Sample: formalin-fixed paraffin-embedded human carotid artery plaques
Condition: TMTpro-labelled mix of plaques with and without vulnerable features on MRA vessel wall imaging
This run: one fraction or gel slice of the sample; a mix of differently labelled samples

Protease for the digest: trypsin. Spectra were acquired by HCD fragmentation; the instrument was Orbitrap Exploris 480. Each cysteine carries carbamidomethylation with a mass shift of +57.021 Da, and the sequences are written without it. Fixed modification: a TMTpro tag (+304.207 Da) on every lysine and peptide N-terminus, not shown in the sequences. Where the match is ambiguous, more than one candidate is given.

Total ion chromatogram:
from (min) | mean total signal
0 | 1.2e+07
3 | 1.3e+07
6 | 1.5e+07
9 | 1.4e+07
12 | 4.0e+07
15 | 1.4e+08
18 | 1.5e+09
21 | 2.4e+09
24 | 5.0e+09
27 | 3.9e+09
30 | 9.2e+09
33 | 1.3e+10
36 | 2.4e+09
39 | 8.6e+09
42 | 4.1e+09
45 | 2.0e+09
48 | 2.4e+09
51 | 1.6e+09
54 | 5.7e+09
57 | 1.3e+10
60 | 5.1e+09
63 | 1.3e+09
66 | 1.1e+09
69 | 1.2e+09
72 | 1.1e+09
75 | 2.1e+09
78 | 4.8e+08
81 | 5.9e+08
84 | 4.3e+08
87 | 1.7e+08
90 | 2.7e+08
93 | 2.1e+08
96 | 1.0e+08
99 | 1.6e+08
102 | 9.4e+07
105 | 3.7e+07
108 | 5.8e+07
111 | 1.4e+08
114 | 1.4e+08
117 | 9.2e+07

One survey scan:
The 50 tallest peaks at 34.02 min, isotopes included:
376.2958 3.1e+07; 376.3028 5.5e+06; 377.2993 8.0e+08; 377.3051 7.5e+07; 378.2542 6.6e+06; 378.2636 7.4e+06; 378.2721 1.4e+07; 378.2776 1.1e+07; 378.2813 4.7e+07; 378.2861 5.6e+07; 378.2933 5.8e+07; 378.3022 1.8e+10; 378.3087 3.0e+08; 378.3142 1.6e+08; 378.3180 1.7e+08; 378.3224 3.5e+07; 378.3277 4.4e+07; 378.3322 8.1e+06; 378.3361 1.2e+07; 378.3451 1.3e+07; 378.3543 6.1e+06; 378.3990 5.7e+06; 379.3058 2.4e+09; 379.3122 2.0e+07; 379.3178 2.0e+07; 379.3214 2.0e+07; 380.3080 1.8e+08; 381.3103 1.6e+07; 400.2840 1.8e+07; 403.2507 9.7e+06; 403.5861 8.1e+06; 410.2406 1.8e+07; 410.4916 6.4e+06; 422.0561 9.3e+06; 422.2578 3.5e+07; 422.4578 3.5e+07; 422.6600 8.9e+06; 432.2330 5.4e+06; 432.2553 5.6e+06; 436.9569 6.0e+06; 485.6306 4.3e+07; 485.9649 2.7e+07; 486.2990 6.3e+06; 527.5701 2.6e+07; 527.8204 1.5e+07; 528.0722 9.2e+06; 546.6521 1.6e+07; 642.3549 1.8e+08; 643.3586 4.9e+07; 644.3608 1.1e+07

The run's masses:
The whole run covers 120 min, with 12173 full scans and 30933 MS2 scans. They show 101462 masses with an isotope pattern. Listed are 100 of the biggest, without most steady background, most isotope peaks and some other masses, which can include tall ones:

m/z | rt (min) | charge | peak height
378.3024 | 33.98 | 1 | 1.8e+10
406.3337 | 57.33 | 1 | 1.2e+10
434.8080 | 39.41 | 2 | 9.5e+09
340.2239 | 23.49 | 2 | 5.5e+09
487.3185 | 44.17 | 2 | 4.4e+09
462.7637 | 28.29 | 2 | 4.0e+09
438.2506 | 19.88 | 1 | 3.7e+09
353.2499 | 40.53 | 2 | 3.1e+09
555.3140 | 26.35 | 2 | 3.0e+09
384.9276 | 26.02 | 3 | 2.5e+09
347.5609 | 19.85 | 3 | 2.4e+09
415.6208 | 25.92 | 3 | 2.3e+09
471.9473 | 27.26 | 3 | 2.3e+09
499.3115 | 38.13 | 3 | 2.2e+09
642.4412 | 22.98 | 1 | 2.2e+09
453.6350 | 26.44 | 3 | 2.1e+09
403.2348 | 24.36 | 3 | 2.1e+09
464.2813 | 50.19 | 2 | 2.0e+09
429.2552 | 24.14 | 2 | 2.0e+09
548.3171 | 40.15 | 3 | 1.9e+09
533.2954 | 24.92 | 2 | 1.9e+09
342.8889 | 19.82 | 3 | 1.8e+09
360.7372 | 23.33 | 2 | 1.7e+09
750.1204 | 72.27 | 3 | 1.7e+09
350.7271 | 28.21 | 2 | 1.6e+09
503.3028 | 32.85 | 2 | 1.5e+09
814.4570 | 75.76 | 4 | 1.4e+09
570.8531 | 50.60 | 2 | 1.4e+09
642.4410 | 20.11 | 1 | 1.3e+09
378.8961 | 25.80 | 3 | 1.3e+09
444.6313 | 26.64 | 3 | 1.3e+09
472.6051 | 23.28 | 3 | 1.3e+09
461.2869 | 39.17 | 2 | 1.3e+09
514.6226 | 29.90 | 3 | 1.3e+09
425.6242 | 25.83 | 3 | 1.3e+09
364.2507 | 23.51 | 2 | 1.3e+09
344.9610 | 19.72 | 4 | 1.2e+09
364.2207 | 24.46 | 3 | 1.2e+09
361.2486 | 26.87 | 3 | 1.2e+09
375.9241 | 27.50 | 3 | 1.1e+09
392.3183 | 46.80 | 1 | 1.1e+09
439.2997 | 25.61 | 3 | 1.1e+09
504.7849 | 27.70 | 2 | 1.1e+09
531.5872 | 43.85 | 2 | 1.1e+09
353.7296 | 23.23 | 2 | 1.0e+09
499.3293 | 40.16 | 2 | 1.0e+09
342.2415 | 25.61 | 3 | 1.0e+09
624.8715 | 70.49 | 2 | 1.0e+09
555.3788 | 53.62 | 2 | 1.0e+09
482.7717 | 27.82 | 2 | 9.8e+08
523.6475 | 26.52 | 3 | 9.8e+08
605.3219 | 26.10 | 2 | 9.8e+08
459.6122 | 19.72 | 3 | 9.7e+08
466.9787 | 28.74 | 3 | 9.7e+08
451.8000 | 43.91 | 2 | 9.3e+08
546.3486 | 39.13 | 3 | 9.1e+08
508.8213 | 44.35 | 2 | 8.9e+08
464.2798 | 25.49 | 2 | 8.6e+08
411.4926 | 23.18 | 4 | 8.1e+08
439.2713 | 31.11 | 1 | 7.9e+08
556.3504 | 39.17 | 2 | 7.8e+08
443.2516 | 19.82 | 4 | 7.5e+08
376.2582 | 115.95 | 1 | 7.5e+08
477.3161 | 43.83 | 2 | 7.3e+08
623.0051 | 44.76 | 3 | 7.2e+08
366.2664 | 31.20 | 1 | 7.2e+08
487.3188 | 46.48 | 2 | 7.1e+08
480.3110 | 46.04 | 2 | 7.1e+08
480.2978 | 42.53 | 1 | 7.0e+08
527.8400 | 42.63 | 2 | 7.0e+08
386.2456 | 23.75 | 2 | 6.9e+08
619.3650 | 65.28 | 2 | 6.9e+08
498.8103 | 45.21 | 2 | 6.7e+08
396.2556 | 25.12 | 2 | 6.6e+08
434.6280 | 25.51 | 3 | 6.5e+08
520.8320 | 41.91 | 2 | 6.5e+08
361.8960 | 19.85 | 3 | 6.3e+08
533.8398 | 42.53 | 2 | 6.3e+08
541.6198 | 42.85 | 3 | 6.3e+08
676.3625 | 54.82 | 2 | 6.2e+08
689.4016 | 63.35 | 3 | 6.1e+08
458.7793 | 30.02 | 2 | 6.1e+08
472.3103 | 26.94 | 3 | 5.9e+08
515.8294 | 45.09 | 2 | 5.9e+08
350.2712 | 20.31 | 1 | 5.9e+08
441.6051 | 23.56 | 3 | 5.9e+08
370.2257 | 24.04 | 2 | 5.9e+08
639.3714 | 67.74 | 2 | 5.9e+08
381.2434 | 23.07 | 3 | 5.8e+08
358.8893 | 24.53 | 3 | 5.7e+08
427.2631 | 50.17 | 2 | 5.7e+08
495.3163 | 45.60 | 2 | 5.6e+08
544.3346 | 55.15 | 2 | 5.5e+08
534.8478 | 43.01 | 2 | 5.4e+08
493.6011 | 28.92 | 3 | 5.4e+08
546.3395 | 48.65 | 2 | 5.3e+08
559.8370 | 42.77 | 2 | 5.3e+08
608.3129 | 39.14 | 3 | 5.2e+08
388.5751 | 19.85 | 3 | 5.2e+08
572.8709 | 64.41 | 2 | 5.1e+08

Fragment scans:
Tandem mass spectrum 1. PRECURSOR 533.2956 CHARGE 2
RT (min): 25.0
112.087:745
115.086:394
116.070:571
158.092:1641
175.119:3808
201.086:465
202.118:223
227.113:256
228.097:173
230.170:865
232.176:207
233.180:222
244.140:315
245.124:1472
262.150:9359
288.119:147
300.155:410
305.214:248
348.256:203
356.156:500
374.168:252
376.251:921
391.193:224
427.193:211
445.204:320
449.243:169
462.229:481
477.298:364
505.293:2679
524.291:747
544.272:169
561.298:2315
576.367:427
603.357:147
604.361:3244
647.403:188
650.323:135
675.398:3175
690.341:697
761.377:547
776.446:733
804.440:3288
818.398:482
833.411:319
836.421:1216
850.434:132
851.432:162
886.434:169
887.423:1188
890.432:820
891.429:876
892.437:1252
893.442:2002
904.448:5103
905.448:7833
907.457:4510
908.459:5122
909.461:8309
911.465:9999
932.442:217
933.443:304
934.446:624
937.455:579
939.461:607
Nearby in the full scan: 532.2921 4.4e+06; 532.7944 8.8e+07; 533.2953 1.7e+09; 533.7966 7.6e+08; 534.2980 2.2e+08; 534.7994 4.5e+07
What each peak is: y1 175.119; y2 262.150; y3 391.193; y4 462.229; y5 561.298; y6 690.341; b1 376.251; b2 505.293; b3 604.361; b4 675.398; b5 804.440; y1-NH3 158.092; y2-H2O 244.140; y2-NH3 245.124; y3-NH3 374.168; y4-NH3 445.204; y5-NH3 544.272; a1 348.256; a2 477.298; a3 576.367; a4 647.403; a5 776.446; precursor-H2O^2+ 524.291; int(AES) 288.119; int(EVA) 300.155; R-NH3 immonium 112.087; tag ion 305.214
Ranking:
- AEVAESR (99%)

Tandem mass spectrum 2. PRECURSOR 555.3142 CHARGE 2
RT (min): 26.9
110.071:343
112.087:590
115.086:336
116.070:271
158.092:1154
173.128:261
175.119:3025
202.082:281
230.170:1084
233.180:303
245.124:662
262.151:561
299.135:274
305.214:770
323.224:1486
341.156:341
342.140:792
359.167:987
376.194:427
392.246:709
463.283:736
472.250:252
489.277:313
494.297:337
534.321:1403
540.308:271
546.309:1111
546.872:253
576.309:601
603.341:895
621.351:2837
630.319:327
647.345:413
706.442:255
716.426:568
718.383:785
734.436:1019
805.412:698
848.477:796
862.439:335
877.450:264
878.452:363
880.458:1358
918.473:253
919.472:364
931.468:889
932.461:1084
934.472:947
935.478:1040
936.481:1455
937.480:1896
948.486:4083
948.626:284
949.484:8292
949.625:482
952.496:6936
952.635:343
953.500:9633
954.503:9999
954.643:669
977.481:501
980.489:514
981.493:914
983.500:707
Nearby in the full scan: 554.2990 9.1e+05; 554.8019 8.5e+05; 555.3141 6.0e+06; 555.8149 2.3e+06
What each peak is: y1 175.119; y2 262.151; y3 376.194; y4 489.277; y5 576.309; y6 647.345; y7 718.383; b1 392.246; b2 463.283; b3 534.321; b4 621.351; b5 734.436; b6 848.477; y1-NH3 158.092; y2-NH3 245.124; y3-NH3 359.167; y4-NH3 472.250; y6-NH3 630.319; b4-H2O 603.341; b5-H2O 716.426; a5 706.442; precursor-H2O^2+ 546.309; R-NH3 immonium 112.087; tag ion 305.214
Ranking:
- SAASLNSR (99%)

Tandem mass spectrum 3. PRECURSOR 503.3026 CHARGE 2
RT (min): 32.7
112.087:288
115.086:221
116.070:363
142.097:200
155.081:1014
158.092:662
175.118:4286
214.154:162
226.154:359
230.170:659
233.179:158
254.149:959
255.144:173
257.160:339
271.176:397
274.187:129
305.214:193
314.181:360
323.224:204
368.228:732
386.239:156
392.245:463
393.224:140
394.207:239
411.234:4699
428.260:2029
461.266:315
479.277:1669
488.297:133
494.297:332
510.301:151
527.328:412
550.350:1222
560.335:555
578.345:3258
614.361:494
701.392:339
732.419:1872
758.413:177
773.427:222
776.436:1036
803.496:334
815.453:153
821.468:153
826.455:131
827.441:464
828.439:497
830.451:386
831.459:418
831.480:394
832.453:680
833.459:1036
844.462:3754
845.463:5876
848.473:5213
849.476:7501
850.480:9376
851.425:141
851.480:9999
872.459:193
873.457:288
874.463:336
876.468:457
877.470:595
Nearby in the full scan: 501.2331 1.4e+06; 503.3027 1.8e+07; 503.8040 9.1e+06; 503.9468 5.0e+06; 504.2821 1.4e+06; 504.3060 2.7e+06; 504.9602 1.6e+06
What each peak is: y1 175.118; y2 274.187; y4 428.260; y5 527.328; y6 614.361; b1 392.245; b2 479.277; b3 578.345; b5 732.419; b6 831.480; y1-NH3 158.092; y2-NH3 257.160; y3-NH3 314.181; y4-NH3 411.234; y5-NH3 510.301; b2-H2O 461.266; b3-H2O 560.335; a3 550.350; a6 803.496; precursor-H2O^2+ 494.297; int(VPG) 254.149; R-NH3 immonium 112.087; tag ion 305.214
Ranking:
- SSVPGVR (95%)

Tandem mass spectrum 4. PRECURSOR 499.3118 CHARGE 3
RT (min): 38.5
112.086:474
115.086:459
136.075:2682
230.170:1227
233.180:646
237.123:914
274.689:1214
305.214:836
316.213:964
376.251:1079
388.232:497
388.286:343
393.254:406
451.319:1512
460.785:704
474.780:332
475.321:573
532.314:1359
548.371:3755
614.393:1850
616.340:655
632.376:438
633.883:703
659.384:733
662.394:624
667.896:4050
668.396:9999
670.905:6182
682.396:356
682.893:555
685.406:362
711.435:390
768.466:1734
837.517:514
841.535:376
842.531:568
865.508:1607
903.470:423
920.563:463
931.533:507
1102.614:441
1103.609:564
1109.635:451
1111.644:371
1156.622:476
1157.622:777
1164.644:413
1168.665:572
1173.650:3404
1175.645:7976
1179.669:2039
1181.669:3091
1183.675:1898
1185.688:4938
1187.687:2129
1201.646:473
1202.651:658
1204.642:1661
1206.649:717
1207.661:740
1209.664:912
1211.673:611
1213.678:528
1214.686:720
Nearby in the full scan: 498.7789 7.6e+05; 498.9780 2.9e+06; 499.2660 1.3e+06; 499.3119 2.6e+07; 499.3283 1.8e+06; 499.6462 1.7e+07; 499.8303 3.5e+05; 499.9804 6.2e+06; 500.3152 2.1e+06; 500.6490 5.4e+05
What each peak is: y1 451.319; y2 548.371; y2^2+ 274.689; y3 711.435; y5 865.508; b1 376.251; b2 475.321; b3^2+ 316.213; b5^2+ 393.254; b6^2+ 474.780; b3-NH3 614.393; b6-NH3 931.533; R-NH3 immonium 112.086; Y immonium 136.075; tag ion 305.214
Ranking:
- AVRPGYPK (99%)

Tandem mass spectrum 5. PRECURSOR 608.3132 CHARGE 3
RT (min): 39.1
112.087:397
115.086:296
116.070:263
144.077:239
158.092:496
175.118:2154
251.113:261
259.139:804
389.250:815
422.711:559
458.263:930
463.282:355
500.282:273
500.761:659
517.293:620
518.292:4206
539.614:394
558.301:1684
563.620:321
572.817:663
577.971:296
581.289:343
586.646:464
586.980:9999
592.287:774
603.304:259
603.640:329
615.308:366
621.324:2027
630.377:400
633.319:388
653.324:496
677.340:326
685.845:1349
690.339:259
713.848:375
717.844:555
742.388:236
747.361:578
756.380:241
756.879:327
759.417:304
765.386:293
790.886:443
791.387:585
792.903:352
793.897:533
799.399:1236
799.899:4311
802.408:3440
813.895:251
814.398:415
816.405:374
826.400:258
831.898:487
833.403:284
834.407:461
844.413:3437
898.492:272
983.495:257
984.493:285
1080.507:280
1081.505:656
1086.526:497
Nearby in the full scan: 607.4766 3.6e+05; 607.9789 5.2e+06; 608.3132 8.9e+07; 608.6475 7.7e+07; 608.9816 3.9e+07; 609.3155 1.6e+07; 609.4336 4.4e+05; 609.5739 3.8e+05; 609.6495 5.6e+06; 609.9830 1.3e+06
What each peak is: y1 175.118; y3 389.250; y4 518.292; y5 633.319; y6 690.339; y7 747.361; y8 844.413; y8^2+ 422.711; y9^2+ 500.761; b2 581.289; b9^2+ 653.324; b10^2+ 717.844; y1-NH3 158.092; y2-NH3 259.139; y4-H2O 500.282; y5-H2O 615.308; y8-H2O 826.400; y9-NH3 983.495; y12-H2O^2+ 677.340; b2-CH4SO 517.293; b3-CH4SO 630.377; b4-CH4SO 759.417; b11-H2O^2+ 765.386; precursor-CH4SO^3+ 586.980; R-NH3 immonium 112.087; y9-NH3 isotope 984.493
Ranking:
- M[+15.9949]ELERPGGN[+0.9840]EITR (99%)

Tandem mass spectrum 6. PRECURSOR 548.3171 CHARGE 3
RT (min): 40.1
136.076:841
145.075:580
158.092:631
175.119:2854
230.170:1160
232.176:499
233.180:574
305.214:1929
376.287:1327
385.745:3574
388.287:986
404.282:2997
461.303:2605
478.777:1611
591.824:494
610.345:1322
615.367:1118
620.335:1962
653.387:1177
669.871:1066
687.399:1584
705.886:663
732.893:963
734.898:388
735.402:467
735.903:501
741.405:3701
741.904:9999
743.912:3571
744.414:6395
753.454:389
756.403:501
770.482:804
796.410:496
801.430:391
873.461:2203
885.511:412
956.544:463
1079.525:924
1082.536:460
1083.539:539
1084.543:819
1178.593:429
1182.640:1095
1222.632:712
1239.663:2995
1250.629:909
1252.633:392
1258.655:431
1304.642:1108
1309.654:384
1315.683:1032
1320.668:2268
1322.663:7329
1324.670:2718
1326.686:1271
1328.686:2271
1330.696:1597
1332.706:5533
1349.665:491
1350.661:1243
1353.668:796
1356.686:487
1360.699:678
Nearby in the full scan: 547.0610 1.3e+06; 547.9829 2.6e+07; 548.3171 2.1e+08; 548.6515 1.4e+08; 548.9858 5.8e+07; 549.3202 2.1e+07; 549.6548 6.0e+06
What each peak is: y1 175.119; y3 770.482; y3^2+ 385.745; y4 885.511; y5 956.544; y5^2+ 478.777; y7 1182.640; y7^2+ 591.824; y8 1239.663; y8^2+ 620.335; b1 404.282; b2 461.303; b4 687.399; b6 873.461; b7^2+ 653.387; y1-NH3 158.092; y3-NH3 753.454; y8-NH3 1222.632; a1 376.287; Y immonium 136.076; tag ion 305.214
Ranking:
- VGPEADKYR (99%)

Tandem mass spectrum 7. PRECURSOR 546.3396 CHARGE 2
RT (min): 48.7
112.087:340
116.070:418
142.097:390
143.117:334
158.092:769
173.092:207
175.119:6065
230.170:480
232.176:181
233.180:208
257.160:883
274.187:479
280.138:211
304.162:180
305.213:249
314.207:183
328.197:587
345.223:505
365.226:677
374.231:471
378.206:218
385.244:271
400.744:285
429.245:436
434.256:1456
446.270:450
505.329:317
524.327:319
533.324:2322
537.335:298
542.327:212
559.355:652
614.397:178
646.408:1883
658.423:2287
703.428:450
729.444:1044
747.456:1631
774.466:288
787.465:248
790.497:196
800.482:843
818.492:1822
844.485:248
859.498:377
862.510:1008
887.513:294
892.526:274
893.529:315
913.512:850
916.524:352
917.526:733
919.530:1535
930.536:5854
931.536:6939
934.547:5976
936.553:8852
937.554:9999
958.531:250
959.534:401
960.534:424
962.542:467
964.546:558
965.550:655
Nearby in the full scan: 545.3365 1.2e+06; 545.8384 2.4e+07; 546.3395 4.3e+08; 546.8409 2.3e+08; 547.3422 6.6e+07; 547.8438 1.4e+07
What each peak is: y1 175.119; y2 274.187; y3 345.223; y4 446.270; y5 559.355; y6 658.423; b1 434.256; b2 533.324; b3 646.408; b4 747.456; b5 818.492; y1-NH3 158.092; y2-NH3 257.160; y3-NH3 328.197; y4-NH3 429.245; y5-NH3 542.327; b4-H2O 729.444; b5-H2O 800.482; a2 505.329; a5 790.497; precursor-H2O^2+ 537.335; int(VIT) 314.207; int(VITA) 385.244; R-NH3 immonium 112.087; tag ion 305.213
Ranking:
- EVITAVR (99%)

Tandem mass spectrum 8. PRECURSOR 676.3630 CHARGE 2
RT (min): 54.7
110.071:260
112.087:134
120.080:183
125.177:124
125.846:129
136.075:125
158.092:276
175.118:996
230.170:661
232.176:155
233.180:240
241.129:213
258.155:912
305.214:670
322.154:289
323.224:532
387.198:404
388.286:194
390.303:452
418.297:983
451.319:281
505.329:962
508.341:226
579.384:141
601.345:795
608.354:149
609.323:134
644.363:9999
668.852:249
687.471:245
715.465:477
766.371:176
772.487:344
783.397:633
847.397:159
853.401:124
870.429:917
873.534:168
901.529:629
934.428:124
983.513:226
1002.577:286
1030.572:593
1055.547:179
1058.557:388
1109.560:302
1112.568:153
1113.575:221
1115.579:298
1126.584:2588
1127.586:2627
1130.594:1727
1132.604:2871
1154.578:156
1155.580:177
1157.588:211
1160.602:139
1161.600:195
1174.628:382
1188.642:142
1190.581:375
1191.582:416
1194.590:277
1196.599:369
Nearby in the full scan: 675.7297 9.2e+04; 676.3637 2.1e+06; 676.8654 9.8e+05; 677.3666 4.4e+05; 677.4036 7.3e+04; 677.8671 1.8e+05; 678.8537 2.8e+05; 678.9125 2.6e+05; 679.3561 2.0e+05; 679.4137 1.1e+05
What each peak is: y1 175.118; y2 322.154; y7 847.397; y8 934.428; b1 418.297; b2 505.329; b4 715.465; b5 772.487; b6 901.529; b7 1030.572; y1-NH3 158.092; y2-CH4SO 258.155; y3-CH4SO 387.198; y7-CH4SO 783.397; y8-CH4SO 870.429; a1 390.303; a4 687.471; a6 873.534; a7 1002.577; precursor-CH4SO^2+ 644.363; R-NH3 immonium 112.087; tag ion 305.214
Ranking:
- LSPLGEEM[+15.9949]R (99%)

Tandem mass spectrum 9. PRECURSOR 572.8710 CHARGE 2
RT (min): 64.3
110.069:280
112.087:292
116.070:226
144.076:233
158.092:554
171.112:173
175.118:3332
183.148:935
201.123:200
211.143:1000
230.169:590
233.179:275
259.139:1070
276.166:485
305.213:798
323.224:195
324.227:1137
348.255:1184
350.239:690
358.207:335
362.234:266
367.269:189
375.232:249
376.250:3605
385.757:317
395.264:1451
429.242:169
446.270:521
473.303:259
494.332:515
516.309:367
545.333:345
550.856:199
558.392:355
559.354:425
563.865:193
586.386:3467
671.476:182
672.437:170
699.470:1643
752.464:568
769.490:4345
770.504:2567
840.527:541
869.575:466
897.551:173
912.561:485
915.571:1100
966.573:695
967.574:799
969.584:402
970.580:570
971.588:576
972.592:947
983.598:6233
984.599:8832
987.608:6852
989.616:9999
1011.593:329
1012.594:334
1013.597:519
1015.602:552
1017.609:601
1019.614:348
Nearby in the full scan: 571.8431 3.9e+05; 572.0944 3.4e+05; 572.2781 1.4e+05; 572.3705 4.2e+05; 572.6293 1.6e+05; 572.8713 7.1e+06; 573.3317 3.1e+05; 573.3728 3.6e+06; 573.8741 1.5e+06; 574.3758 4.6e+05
What each peak is: y1 175.118; y2 276.166; y3 375.232; y4 446.270; y5 559.354; y6 672.437; y7 769.490; b1 376.250; b2 473.303; b3 586.386; b4 699.470; b5 770.504; b6 869.575; y1-NH3 158.092; y2-NH3 259.139; y3-NH3 358.207; y4-NH3 429.242; y7-NH3 752.464; a1 348.255; a3 558.392; a4 671.476; precursor-H2O^2+ 563.865; int(PII) 324.227; int(PIIA) 395.264; int(PIIAV) 494.332; R-NH3 immonium 112.087; tag ion 305.213
Ranking:
- APIIAVTR (99%)

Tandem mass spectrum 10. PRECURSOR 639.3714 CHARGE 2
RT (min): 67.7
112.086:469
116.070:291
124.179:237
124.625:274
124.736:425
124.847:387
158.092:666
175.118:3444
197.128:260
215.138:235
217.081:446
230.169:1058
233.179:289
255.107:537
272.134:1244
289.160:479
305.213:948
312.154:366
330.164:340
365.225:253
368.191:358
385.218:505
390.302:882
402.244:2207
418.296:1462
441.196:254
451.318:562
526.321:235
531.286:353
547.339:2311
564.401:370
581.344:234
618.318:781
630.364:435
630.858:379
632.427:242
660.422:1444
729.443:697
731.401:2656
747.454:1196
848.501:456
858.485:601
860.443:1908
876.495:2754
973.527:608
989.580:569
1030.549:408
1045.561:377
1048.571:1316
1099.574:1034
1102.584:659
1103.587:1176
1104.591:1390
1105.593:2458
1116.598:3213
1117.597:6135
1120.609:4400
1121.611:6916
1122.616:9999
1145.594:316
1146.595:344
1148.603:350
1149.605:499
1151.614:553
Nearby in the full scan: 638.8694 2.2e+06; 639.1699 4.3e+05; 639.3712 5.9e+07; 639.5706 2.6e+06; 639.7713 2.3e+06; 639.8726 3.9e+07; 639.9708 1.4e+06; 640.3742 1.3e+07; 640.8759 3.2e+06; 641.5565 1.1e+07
What each peak is: y1 175.118; y2 289.160; y3 402.244; y4 531.286; y5 618.318; y6 731.401; y7 860.443; b1 418.296; b2 547.339; b3 660.422; b4 747.454; b5 876.495; b6 989.580; y1-NH3 158.092; y2-NH3 272.134; y3-NH3 385.218; b4-H2O 729.443; b5-H2O 858.485; a1 390.302; a3 632.427; a5 848.501; precursor-H2O^2+ 630.364; precursor-NH3^2+ 630.858; int(EIS-H2O) 312.154; int(EIS) 330.164; R-NH3 immonium 112.086; tag ion 305.213
Ranking:
- IEISELNR (99%)

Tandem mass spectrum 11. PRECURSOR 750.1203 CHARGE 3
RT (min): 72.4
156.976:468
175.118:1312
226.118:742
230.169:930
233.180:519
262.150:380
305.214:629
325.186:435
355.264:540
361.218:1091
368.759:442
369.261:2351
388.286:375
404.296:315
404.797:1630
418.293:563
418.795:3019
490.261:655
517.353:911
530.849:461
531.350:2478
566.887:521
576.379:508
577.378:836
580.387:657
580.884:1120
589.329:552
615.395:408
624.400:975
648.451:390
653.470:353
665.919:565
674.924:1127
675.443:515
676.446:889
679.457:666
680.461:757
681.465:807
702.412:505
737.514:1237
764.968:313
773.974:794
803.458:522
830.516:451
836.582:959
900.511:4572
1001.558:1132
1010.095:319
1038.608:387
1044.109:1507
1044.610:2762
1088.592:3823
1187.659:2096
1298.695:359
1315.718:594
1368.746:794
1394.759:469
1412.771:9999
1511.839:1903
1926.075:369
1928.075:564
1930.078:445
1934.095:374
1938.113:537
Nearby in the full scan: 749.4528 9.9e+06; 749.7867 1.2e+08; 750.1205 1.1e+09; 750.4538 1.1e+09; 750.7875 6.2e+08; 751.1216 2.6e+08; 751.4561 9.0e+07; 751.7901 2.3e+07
What each peak is: y1 175.118; y2 262.150; y3 361.218; y4 490.261; y5 589.329; y6 702.412; y7 803.458; y8 900.511; y9 1001.558; y10 1088.592; y11 1187.659; y12 1315.718; y13 1412.771; y14 1511.839; b1 737.514; b1^2+ 369.261; b2 836.582; b2^2+ 418.795; b4^2+ 531.350; b5^2+ 580.884; b6^2+ 624.400; b7^2+ 674.924; b9^2+ 773.974; b10^2+ 830.516; y12-NH3 1298.695; y13-H2O 1394.759; b6-H2O^2+ 615.395; b7-H2O^2+ 665.919; b9-H2O^2+ 764.968; int(PQ) 226.118; int(VPQ) 325.186; tag ion 305.214
Ranking:
- KVPQVSTPTLVEVSR (99%)

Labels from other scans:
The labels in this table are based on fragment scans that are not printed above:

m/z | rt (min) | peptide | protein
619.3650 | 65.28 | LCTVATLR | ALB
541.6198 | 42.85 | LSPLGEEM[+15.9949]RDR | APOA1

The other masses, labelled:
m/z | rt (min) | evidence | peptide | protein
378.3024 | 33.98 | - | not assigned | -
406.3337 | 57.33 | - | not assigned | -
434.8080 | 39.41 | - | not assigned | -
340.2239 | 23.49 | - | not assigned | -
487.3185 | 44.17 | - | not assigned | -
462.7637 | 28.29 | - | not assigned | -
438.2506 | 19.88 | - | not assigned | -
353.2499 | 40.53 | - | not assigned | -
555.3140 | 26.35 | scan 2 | SAASLNSR | PRSS1 of Bos taurus, a contaminant
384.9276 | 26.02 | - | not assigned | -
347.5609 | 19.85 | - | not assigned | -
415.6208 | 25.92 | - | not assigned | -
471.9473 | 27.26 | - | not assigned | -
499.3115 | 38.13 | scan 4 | AVRPGYPK | VTN
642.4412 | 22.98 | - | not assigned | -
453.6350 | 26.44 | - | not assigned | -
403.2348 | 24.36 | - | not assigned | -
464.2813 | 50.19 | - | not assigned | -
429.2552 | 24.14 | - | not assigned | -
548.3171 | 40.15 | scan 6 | VGPEADKYR | FGG
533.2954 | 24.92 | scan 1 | AEVAESR | TPM2 (or a close relative)
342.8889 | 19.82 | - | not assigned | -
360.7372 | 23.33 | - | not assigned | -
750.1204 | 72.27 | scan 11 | KVPQVSTPTLVEVSR | ALB
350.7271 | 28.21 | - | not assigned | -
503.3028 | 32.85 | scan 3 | SSVPGVR | VIM
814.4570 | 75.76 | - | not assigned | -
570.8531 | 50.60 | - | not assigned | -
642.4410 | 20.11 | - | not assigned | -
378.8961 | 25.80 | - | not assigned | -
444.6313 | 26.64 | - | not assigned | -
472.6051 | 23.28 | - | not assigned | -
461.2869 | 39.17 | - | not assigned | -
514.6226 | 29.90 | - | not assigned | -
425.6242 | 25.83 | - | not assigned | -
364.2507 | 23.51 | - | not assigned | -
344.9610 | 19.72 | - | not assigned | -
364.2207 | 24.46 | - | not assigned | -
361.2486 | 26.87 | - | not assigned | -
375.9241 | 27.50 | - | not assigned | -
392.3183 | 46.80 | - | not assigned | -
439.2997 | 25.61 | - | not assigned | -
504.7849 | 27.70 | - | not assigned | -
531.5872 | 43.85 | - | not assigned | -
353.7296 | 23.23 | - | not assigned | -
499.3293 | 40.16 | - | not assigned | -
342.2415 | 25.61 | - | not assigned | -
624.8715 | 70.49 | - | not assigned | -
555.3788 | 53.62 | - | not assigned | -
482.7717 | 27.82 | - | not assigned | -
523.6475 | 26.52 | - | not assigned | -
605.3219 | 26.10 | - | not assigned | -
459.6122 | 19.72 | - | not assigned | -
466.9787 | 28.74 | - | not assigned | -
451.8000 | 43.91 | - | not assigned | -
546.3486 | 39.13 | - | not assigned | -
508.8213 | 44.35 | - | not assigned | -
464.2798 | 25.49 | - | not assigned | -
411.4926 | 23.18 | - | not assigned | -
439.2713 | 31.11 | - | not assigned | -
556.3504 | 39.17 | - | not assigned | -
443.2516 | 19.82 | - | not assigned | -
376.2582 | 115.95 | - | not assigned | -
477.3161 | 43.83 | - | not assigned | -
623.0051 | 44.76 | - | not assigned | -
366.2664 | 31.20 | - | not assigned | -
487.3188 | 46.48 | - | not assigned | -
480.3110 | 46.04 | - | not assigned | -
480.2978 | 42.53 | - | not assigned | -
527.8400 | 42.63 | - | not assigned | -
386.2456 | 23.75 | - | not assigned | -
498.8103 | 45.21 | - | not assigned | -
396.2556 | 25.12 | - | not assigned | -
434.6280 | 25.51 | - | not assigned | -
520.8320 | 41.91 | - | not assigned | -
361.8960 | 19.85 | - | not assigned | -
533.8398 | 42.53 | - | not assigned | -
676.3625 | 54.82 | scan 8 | LSPLGEEM[+15.9949]R | APOA1
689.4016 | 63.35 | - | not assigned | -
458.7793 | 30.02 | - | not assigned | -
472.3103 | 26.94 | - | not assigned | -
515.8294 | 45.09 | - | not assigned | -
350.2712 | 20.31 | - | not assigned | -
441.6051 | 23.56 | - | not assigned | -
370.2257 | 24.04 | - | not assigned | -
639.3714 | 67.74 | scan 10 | IEISELNR | KRT1 (or a close relative), a contaminant
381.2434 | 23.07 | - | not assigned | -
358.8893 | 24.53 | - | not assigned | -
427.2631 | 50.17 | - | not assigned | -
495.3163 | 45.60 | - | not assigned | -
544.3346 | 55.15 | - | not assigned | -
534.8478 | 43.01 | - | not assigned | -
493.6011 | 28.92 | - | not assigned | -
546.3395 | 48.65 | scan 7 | EVITAVR | COL6A3
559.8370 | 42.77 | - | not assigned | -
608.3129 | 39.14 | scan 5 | M[+15.9949]ELERPGGN[+0.9840]EITR | FGA
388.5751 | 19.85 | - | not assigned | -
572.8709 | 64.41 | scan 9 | APIIAVTR | PKM

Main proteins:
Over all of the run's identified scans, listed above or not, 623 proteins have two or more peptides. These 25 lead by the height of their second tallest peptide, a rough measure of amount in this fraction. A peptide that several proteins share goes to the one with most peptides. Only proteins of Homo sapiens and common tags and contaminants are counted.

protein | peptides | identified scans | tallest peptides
Albumin (ALB, P02768) | 61 | 106 | 1.7e+09 6.9e+08 2.1e+08
Apolipoprotein A-I (APOA1, P02647) | 20 | 33 | 6.3e+08 6.2e+08 7.2e+07
Collagen alpha-2(I) chain (COL1A2, P08123) | 29 | 31 | 4.6e+08 4.2e+08 1.8e+08
Vitronectin (VTN, P04004) | 16 | 28 | 2.2e+09 3.4e+08 1.9e+08
Vimentin (VIM, P08670) | 49 | 74 | 1.5e+09 3.0e+08 1.6e+08
Collagen alpha-3(VI) chain (COL6A3, P12111) | 59 | 82 | 5.3e+08 2.5e+08 1.7e+08
Collagen alpha-1(I) chain (COL1A1, P02452) | 39 | 61 | 7.2e+08 2.3e+08 5.2e+07
Myosin-10 (MYH10, P35580) | 38 | 47 | 3.6e+08 2.2e+08 7.1e+07
Serine protease 1 (PRSS1, P00760, Bos taurus), a common contaminant | 20 | 89 | 3.0e+09 1.7e+08 1.5e+08
Hemoglobin subunit alpha (HBA1, P69905) | 10 | 26 | 4.3e+08 1.7e+08 2.7e+07
Myosin-11 (MYH11, P35749) | 60 | 79 | 1.7e+08 1.6e+08 6.0e+07
Collagen alpha-1(III) chain (COL3A1, P02461) | 19 | 26 | 2.1e+08 1.5e+08 1.3e+08
Tropomyosin alpha-1 chain (TPM1, P09493) | 21 | 34 | 1.6e+08 1.2e+08 1.2e+08
Serum amyloid P-component (APCS, P02743) | 10 | 15 | 1.4e+08 1.2e+08 9.3e+06
Keratin, type II cytoskeletal 1 (KRT1, P04264), a common contaminant | 36 | 54 | 5.9e+08 1.1e+08 7.6e+07
Fibrinogen alpha chain (FGA, P02671) | 36 | 56 | 5.2e+08 1.0e+08 3.8e+07
Histone H3.3 (H3-3A, P84243) | 6 | 7 | 4.0e+08 1.0e+08 5.0e+07
Hemoglobin subunit beta (HBB, P68871) | 16 | 30 | 8.8e+07 8.7e+07 3.2e+07
Prothrombin (F2, P00734) | 13 | 32 | 1.5e+08 8.5e+07 2.1e+07
Pyruvate kinase PKM (PKM, P14618) | 21 | 29 | 5.1e+08 8.4e+07 6.7e+07
Periostin (POSTN, Q15063) | 30 | 49 | 1.4e+08 8.2e+07 6.6e+07
Fibrinogen gamma chain (FGG, P02679) | 15 | 25 | 1.9e+09 7.6e+07 6.2e+06
Apolipoprotein B-100 (APOB, P04114) | 77 | 95 | 2.5e+08 7.3e+07 2.7e+07
Histone H1.4 (H1-4, P10412) | 9 | 10 | 1.2e+08 6.8e+07 3.3e+07
Filamin-A (FLNA, P21333) | 51 | 68 | 7.6e+07 6.2e+07 5.7e+07